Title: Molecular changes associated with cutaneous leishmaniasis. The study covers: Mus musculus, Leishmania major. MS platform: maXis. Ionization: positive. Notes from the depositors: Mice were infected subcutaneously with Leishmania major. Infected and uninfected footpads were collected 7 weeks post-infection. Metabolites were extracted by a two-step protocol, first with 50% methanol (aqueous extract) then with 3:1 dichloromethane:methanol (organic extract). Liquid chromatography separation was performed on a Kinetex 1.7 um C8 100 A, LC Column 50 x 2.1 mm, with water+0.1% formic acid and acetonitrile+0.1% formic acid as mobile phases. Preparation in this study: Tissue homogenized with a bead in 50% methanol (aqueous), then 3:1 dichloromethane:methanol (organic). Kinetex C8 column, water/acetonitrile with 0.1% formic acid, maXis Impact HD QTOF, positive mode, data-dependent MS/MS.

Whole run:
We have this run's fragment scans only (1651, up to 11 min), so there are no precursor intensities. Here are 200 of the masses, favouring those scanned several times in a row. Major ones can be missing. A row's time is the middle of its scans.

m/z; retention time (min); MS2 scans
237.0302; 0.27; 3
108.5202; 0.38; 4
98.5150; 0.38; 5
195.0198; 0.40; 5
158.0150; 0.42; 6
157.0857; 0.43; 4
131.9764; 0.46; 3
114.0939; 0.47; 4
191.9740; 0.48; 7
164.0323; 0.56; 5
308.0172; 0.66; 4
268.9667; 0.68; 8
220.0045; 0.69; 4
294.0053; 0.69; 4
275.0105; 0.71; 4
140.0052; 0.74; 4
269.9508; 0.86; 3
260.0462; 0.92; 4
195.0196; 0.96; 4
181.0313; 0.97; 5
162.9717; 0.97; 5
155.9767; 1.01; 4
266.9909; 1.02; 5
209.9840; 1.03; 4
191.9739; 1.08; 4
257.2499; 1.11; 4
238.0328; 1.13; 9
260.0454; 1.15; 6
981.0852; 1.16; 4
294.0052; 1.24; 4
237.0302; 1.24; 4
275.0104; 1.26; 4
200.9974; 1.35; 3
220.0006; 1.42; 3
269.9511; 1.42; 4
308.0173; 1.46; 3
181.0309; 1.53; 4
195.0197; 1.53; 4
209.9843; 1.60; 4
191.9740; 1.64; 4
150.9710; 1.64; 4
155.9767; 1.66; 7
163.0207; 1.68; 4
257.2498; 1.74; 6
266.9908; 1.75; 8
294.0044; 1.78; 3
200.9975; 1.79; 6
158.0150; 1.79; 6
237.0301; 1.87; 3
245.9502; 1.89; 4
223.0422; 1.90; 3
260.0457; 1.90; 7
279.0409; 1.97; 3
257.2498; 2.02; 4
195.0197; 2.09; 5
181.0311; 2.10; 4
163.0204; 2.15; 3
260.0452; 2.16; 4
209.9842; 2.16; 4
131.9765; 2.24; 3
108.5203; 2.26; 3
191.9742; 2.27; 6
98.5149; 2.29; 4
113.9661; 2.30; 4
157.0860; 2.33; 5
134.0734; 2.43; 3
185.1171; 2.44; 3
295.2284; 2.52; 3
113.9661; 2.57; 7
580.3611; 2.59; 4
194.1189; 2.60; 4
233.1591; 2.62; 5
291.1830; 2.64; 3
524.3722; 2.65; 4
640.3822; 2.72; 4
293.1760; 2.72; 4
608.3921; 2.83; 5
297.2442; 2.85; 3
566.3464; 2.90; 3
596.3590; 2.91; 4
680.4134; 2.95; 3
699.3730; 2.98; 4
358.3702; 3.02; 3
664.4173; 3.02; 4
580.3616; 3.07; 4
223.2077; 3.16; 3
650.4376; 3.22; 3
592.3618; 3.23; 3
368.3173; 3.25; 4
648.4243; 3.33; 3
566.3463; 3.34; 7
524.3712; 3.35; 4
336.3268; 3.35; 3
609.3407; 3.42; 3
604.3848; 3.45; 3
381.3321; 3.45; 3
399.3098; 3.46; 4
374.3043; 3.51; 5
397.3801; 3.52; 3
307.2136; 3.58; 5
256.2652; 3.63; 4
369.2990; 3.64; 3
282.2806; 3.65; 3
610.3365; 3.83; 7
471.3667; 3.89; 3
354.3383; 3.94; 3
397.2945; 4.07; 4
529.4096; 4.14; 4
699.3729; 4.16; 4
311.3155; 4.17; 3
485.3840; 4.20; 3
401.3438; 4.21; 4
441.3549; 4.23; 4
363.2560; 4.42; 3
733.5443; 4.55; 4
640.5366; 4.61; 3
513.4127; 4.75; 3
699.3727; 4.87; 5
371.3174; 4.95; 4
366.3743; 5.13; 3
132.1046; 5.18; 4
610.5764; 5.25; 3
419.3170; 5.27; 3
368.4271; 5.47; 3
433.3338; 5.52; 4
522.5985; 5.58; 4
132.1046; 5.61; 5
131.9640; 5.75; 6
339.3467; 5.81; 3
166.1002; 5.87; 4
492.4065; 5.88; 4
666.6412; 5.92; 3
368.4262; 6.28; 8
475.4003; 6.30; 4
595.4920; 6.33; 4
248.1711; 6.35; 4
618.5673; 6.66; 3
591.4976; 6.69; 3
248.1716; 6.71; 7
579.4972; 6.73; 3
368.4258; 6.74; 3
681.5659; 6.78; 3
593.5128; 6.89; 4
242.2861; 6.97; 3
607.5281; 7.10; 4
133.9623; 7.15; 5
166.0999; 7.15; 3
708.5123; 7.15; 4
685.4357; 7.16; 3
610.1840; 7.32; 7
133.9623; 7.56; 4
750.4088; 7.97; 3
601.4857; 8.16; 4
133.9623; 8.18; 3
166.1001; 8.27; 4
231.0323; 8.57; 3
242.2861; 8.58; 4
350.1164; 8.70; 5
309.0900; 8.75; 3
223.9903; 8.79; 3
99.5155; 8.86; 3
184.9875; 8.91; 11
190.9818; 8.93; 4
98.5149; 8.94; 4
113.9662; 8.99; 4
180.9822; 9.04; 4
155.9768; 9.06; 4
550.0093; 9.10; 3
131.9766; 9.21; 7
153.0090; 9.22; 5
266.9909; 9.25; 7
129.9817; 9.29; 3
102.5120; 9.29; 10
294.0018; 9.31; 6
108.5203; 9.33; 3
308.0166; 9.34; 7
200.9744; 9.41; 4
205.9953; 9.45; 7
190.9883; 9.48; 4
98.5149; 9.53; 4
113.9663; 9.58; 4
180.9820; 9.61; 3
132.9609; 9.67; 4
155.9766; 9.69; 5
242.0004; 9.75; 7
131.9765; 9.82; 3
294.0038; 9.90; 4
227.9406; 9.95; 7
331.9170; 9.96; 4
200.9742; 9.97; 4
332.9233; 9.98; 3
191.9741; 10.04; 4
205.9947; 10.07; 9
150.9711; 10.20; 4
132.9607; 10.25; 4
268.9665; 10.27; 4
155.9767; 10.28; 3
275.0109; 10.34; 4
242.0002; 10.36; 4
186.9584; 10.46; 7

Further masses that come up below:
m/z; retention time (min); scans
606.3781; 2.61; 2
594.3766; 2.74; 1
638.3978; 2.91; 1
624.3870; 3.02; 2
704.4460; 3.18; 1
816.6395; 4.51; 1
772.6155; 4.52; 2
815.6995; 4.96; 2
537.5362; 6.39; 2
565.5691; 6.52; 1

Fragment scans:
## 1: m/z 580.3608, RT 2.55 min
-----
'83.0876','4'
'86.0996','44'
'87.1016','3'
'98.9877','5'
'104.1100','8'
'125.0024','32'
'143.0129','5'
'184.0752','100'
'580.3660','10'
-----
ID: Likely formula C28H54NO9P ([M+H]+, ion C28H55NO9P+). Estimated probability 0.90. Likely class: Glycerophospholipids.

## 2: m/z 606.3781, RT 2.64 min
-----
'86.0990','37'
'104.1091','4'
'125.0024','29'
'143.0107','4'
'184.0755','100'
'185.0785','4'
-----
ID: A weak lead: PC 22:2;O, C30H56NO9P, [M+H]+. Estimated probability 0.55.

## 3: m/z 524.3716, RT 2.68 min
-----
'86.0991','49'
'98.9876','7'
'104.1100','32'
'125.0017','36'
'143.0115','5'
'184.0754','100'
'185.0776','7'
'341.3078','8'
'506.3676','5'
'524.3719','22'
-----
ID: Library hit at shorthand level: LPC 18:0 | C26H54NO7P | [M+H]+. Branching and the place of the chain on the backbone are not determined.
Peak formulas, by exact mass: 125.0017 C2H6O4P+ | 341.3078 C21H41O3+

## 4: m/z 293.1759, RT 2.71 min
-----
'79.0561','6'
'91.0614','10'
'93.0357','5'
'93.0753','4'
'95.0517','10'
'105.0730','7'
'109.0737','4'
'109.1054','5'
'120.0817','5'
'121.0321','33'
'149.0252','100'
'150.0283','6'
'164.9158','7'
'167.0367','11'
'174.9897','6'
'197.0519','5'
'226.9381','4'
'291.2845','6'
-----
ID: Likely formula C17H24O4 ([M+H]+, ion C17H25O4+). Estimated probability 0.85. Likely class: Benzene and substituted derivatives.
Peak formulas, by exact mass: 79.0561 C6H7+ | 149.0252 C8H5O3+
Possible structures for C17H24O4 [M+H]+ (probability): monoisononyl phthalate, CC(C)CCCCCCOC(=O)c1ccccc1C(=O)O 0.06 | 2-nonoxycarbonylbenzoic acid, CCCCCCCCCOC(=O)c1ccccc1C(=O)O 0.06 | 2-(7-methyloctan-2-yloxycarbonyl)benzoic acid, CC(C)CCCCC(C)OC(=O)c1ccccc1C(=O)O 0.03 | 2-(2-methyloctoxycarbonyl)benzoic acid, CCCCCCC(C)COC(=O)c1ccccc1C(=O)O 0.03 | none of these 0.82

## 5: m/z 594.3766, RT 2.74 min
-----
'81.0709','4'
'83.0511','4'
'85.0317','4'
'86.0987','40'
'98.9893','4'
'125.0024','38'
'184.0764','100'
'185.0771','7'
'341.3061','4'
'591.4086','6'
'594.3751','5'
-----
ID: Likely the lipid PC 21:1;O (C29H57NO9P, [M]+). Estimated probability 0.81.
Peak formulas, by exact mass: 83.0511 C5H7O+ | 184.0764 C12H10NO+ | 341.3061 C21H41O3+ | 594.3751 precursor

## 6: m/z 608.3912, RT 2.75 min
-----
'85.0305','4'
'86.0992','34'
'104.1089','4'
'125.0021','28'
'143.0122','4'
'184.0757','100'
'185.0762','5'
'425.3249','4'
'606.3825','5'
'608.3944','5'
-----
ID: A weak lead: PC 22:1;O, C30H58NO9P, [M+H]+. Estimated probability 0.79.
Peak formulas, by exact mass: 85.0305 C4H5O2+ | 104.1089 C5H14NO+ | 608.3944 precursor

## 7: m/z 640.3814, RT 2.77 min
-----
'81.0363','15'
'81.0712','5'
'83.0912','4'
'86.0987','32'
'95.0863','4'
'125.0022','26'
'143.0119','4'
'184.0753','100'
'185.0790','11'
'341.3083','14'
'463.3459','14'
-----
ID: A weak lead: PC 22:1;O3, C30H58NO11P, [M+H]+. Estimated probability 0.56.
Peak formulas, by exact mass: 81.0712 C6H9+ | 463.3459 C28H47O5+

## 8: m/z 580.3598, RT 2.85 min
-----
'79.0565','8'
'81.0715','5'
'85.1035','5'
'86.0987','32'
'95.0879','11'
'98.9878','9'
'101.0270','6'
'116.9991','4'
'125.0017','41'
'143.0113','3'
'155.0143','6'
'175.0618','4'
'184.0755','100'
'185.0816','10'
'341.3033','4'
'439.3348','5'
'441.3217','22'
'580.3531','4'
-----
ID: Likely formula C28H54NO9P ([M+H]+, ion C28H55NO9P+). Estimated probability 0.82. Likely class: Glycerophospholipids.
Peak formulas, by exact mass: 81.0715 C6H9+ | 125.0017 C2H6O4P+ | 341.3033 C21H41O3+ | 439.3348 C26H48O3P+ | 441.3217 C25H45O6+

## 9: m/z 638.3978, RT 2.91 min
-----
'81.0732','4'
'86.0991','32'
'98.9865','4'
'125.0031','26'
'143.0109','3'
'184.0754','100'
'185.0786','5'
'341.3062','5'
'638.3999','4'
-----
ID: A weak lead: PC 23:1;O2, C31H60NO10P, [M+H]+. Estimated probability 0.62.
Peak formulas, by exact mass: 341.3062 C21H41O3+ | 638.3999 precursor

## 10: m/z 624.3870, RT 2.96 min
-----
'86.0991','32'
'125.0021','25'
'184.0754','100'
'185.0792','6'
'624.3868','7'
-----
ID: A weak lead: PC 22:1;O2, C30H58NO10P, [M+H]+. Estimated probability 0.93.

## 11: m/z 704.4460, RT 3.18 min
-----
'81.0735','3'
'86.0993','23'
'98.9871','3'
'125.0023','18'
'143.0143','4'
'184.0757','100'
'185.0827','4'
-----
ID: A weak lead: PC 28:3;O2, C36H66NO10P, [M+H]+. Estimated probability 0.65.
Peak formulas, by exact mass: 185.0827 C9H13O4+

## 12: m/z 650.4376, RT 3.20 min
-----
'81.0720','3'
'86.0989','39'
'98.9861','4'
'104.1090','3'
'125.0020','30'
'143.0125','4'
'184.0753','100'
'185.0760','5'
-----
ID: A weak lead: PC 25:1;O, C33H65NO9P, [M]+. Estimated probability 0.70.

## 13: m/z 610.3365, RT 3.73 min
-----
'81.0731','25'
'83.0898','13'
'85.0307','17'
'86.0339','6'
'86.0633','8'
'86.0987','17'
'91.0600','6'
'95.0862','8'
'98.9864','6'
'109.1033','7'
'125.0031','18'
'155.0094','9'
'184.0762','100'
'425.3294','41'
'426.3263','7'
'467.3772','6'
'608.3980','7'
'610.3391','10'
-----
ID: A weak lead: PS 22:1;O, C28H52NO11P, [M+H]+. Estimated probability 0.65.
Peak formulas, by exact mass: 95.0862 C7H11+ | 109.1033 C8H13+ | 155.0094 C3H8O5P+ | 184.0762 C12H10NO+ | 425.3294 C25H45O5+ | 610.3391 precursor

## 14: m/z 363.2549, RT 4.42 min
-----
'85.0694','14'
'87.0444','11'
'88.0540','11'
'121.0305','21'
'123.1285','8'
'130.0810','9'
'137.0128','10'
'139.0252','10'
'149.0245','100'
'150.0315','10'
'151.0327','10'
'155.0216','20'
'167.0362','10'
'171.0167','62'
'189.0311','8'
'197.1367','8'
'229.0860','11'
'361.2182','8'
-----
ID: Tentatively Diheptyl phthalate, CCCCCCCOC(=O)c1ccccc1C(=O)OCCCCCCC or a related isomer (C22H34O4, [M+H]+). Estimated probability 0.52. Likely class: Benzene and substituted derivatives.
Peak formulas, by exact mass: 87.0444 C4H7O2+ | 121.0305 C7H5O2+ | 149.0245 C8H5O3+
Possible structures for C22H34O4 [M+H]+ (probability): Diheptyl phthalate, CCCCCCCOC(=O)c1ccccc1C(=O)OCCCCCCC 0.24 | 2-(12-methyltridecoxycarbonyl)benzoic acid, CC(C)CCCCCCCCCCCOC(=O)c1ccccc1C(=O)O 0.07 | 2-(11-methyltridecoxycarbonyl)benzoic acid, CCC(C)CCCCCCCCCCOC(=O)c1ccccc1C(=O)O 0.05 | Diisoheptyl phthalate, CC(C)CCCCOC(=O)c1ccccc1C(=O)OCCCCC(C)C 0.03 | none of these 0.61

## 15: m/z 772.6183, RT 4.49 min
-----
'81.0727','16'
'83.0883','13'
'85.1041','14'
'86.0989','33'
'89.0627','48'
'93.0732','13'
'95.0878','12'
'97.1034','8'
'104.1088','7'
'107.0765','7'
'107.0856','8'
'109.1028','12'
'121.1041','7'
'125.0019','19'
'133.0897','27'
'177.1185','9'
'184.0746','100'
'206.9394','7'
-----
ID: Level 3: PC O-36:2 | C44H86NO7P | [M+H]+.
Peak formulas, by exact mass: 104.1088 C5H14NO+ | 107.0856 C8H11+ | 109.1028 C8H13+

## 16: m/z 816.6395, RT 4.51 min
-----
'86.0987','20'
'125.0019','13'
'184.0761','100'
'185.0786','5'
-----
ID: [M+H]+ of PC 38:1, C46H90NO8P. Estimated probability 0.98.
Peak formulas, by exact mass: 184.0761 C12H10NO+

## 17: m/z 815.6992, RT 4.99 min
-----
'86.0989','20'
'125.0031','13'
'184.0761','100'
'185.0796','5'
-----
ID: Fragments are those of a sphingomyelin. Mass fits SM 42:1;O2, C47H95N2O6P, as [M+H]+.
Peak formulas, by exact mass: 184.0761 C12H10NO+

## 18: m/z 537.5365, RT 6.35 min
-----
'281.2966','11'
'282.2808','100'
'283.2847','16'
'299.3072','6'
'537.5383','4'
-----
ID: Tentatively N-[2-(hexadecanoylamino)ethyl]hexadecanamide, CCCCCCCCCCCCCCCC(=O)NCCNC(=O)CCCCCCCCCCCCCCC or a related isomer (C34H68N2O2, [M+H]+). Estimated probability 0.68. Likely class: Fatty Acyls.
Peak formulas, by exact mass: 281.2966 C18H37N2+ | 282.2808 C18H36NO+ | 299.3072 C18H39N2O+ | 537.5383 precursor

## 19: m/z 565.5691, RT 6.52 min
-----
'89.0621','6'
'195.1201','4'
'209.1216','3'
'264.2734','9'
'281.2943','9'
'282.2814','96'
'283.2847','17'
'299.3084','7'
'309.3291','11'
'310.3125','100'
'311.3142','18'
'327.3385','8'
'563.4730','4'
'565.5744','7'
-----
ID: [M+H]+ of C36H72N2O2; probably N-[2-(hexadecanoylamino)ethyl]octadecanamide, CCCCCCCCCCCCCCCCCC(=O)NCCNC(=O)CCCCCCCCCCCCCCC or a near isomer. Estimated probability 0.72.
Peak formulas, by exact mass: 281.2943 C18H37N2+ | 282.2814 C18H36NO+ | 299.3084 C18H39N2O+ | 309.3291 C20H41N2+ | 310.3125 C20H40NO+ | 327.3385 C20H43N2O+ | 565.5744 precursor

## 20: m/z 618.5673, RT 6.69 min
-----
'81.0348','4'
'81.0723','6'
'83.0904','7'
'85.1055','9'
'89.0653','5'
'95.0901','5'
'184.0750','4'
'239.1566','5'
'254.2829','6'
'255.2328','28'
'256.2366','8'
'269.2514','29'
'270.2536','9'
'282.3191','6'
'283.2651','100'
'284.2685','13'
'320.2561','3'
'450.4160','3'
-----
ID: Likely formula C36H72O6 ([M+NH4]+, ion C36H76NO6+). Estimated probability 0.73.
Peak formulas, by exact mass: 81.0348 C5H5O+ | 254.2829 C17H36N+ | 255.2328 C16H31O2+ | 282.3191 C19H40N+ | 283.2651 C18H35O2+
Possible structures for C36H72O6 [M+NH4]+ (probability): 2-[2-[2-(2-dodecoxyethoxy)ethoxy]ethoxy]ethyl hexadecanoate, CCCCCCCCCCCCCCCC(=O)OCCOCCOCCOCCOCCCCCCCCCCCC 0.26 | CCCCCCCCCCCCCCCCCCCCCCCCCCCC(=O)OCCOCCOCCOCCO (in silico) 0.09 | none of these 0.65

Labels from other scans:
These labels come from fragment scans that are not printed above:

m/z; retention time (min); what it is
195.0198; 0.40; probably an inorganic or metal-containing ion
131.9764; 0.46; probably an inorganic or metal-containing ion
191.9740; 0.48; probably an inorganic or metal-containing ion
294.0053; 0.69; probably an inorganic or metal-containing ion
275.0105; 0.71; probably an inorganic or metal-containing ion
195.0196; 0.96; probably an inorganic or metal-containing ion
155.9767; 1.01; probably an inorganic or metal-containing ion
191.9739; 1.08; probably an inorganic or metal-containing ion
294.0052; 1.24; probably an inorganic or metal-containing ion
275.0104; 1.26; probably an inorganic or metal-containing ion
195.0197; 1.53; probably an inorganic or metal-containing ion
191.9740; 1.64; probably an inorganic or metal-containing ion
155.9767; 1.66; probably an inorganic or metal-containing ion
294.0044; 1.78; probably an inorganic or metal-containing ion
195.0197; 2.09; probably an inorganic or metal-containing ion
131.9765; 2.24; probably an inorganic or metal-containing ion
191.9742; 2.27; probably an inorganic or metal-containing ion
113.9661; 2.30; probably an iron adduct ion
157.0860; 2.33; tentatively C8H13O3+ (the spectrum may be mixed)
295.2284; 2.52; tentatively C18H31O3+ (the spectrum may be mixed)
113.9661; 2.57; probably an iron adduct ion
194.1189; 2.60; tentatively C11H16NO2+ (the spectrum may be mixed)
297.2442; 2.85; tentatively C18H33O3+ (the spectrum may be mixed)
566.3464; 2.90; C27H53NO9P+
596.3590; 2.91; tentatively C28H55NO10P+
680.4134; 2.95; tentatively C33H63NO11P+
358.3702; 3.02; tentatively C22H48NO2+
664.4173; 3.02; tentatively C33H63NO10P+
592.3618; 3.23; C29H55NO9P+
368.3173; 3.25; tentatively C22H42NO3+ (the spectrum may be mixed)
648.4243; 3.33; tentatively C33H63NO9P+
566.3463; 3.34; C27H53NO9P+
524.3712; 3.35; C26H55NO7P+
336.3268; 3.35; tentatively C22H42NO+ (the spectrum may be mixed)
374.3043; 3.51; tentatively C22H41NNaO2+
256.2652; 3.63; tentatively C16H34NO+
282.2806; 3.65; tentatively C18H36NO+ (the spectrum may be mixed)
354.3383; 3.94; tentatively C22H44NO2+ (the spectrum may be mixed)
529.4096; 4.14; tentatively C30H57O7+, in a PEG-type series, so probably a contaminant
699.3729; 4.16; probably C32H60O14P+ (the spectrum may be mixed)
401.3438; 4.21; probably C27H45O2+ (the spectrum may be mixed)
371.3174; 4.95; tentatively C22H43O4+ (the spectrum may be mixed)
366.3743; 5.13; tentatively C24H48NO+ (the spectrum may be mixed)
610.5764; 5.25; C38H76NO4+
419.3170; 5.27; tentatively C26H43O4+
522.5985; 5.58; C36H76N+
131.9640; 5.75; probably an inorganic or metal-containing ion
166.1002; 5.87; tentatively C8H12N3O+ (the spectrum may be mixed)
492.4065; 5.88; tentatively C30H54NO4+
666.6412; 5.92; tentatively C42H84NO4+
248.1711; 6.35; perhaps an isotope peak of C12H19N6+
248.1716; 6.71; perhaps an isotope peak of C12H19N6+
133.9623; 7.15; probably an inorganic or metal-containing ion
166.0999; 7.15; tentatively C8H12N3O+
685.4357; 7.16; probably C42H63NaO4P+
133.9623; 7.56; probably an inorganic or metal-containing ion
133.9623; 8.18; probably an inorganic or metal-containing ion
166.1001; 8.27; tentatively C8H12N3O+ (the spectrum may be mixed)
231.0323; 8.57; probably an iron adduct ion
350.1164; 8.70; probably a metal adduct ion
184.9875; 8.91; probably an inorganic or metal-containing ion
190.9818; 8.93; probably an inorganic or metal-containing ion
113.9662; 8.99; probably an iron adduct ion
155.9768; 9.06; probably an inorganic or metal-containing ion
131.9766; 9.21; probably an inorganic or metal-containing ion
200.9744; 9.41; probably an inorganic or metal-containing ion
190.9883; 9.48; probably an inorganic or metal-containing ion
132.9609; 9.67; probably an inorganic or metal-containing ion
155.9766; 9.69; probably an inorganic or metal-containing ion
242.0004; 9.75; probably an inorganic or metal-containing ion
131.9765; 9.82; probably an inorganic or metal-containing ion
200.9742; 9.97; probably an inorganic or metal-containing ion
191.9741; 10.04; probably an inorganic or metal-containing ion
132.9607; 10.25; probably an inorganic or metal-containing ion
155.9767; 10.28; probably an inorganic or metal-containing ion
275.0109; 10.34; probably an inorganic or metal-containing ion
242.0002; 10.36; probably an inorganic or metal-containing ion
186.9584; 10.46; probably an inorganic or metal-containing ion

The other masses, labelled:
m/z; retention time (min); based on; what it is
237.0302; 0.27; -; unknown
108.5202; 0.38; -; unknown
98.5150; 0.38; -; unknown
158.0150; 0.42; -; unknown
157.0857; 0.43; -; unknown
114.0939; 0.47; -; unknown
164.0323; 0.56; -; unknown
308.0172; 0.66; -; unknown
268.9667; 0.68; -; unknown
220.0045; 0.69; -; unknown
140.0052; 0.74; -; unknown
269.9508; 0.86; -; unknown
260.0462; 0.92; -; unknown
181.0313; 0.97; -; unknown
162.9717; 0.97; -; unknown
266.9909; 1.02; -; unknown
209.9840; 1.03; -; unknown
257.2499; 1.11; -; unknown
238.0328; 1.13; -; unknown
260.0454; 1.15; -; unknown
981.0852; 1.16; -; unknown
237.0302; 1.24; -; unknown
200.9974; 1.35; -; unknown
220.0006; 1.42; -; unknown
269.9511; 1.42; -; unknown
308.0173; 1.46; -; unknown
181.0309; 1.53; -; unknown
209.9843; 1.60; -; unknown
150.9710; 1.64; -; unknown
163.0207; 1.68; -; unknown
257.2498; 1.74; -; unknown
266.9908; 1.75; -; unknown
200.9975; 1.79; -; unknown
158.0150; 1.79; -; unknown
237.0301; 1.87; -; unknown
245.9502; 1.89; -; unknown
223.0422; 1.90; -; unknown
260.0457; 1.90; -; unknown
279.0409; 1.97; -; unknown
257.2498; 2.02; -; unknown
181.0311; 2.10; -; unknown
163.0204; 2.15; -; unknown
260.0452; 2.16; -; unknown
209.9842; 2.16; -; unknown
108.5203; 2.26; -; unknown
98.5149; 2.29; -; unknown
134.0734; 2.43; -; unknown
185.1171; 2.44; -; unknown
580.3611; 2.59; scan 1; probably C28H54NO9P [M+H]+
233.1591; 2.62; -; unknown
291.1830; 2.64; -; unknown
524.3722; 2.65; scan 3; putatively LPC 18:0, C26H54NO7P [M+H]+
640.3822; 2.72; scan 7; tentatively PC 22:1;O3, C30H58NO11P [M+H]+
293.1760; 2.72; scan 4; probably C17H24O4 [M+H]+
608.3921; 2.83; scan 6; tentatively PC 22:1;O, C30H58NO9P [M+H]+
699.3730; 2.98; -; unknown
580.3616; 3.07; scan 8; probably C28H54NO9P [M+H]+
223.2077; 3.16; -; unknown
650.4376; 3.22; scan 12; tentatively PC 25:1;O, C33H65NO9P [M]+
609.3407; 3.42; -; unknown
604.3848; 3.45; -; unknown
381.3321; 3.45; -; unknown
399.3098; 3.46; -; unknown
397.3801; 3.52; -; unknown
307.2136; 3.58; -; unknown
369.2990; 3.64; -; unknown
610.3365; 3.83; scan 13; tentatively PS 22:1;O, C28H52NO11P [M+H]+
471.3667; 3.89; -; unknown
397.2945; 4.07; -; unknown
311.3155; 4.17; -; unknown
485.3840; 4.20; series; probably an ethoxylated polymer, in a series 44.026 Da apart in neutral mass
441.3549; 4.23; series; probably an ethoxylated polymer, in a series 44.026 Da apart in neutral mass
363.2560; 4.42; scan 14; tentatively Diheptyl phthalate or an isomer, C22H34O4 [M+H]+, usually a lab contaminant
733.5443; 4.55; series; probably an ethoxylated polymer, in a series 44.026 Da apart in neutral mass
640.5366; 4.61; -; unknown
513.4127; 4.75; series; probably an ethoxylated polymer, in a series 44.026 Da apart in neutral mass
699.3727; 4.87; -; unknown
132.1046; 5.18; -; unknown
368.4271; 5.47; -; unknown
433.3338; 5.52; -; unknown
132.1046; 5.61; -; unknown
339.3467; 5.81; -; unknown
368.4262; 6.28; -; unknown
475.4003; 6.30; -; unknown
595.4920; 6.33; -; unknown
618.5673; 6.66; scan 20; probably C36H72O6 [M+NH4]+
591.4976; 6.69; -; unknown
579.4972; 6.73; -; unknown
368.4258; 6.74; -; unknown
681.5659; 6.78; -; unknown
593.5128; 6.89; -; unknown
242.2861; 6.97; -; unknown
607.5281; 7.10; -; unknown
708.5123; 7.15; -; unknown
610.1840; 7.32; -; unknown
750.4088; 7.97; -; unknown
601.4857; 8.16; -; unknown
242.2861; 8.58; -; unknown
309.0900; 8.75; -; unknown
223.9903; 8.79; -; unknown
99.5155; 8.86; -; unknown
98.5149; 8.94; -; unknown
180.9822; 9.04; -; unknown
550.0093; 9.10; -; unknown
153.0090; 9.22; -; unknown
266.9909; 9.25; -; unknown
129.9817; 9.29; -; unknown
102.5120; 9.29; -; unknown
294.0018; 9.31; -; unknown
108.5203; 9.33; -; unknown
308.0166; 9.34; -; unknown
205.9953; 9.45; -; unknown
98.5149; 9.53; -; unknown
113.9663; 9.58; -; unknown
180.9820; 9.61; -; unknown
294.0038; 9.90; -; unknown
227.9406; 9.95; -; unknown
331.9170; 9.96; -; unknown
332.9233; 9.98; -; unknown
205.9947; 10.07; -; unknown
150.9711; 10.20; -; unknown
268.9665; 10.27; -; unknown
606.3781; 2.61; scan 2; tentatively PC 22:2;O, C30H56NO9P [M+H]+
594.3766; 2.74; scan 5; likely PC 21:1;O, C29H57NO9P [M]+
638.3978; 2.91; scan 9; tentatively PC 23:1;O2, C31H60NO10P [M+H]+
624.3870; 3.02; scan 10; tentatively PC 22:1;O2, C30H58NO10P [M+H]+
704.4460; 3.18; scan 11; tentatively PC 28:3;O2, C36H66NO10P [M+H]+
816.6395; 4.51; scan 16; PC 38:1, C46H90NO8P [M+H]+
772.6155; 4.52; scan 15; PC O-36:2, C44H86NO7P [M+H]+
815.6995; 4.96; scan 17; SM 42:1;O2, C47H95N2O6P [M+H]+
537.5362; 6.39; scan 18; tentatively N-[2-(hexadecanoylamino)ethyl]hexadecanamide or an isomer, C34H68N2O2 [M+H]+, usually a lab contaminant
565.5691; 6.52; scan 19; likely N-[2-(hexadecanoylamino)ethyl]octadecanamide or an isomer, C36H72N2O2 [M+H]+, usually a lab contaminant

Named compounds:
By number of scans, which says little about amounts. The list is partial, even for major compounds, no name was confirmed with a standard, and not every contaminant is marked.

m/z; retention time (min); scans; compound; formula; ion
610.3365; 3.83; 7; tentatively PS 22:1;O; C28H52NO11P; [M+H]+
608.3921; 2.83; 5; tentatively PC 22:1;O; C30H58NO9P; [M+H]+
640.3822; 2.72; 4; tentatively PC 22:1;O3; C30H58NO11P; [M+H]+
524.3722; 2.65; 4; putatively LPC 18:0; C26H54NO7P; [M+H]+
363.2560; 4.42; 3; tentatively Diheptyl phthalate or an isomer, usually a lab contaminant; C22H34O4; [M+H]+
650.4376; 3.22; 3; tentatively PC 25:1;O; C33H65NO9P; [M]+
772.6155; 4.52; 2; PC O-36:2; C44H86NO7P; [M+H]+
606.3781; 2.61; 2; tentatively PC 22:2;O; C30H56NO9P; [M+H]+
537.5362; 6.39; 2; tentatively N-[2-(hexadecanoylamino)ethyl]hexadecanamide or an isomer, usually a lab contaminant; C34H68N2O2; [M+H]+
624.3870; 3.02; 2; tentatively PC 22:1;O2; C30H58NO10P; [M+H]+
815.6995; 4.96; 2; SM 42:1;O2; C47H95N2O6P; [M+H]+
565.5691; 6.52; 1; likely N-[2-(hexadecanoylamino)ethyl]octadecanamide or an isomer, usually a lab contaminant; C36H72N2O2; [M+H]+
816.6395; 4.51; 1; PC 38:1; C46H90NO8P; [M+H]+
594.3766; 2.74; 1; likely PC 21:1;O; C29H57NO9P; [M]+
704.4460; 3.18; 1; tentatively PC 28:3;O2; C36H66NO10P; [M+H]+
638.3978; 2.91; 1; tentatively PC 23:1;O2; C31H60NO10P; [M+H]+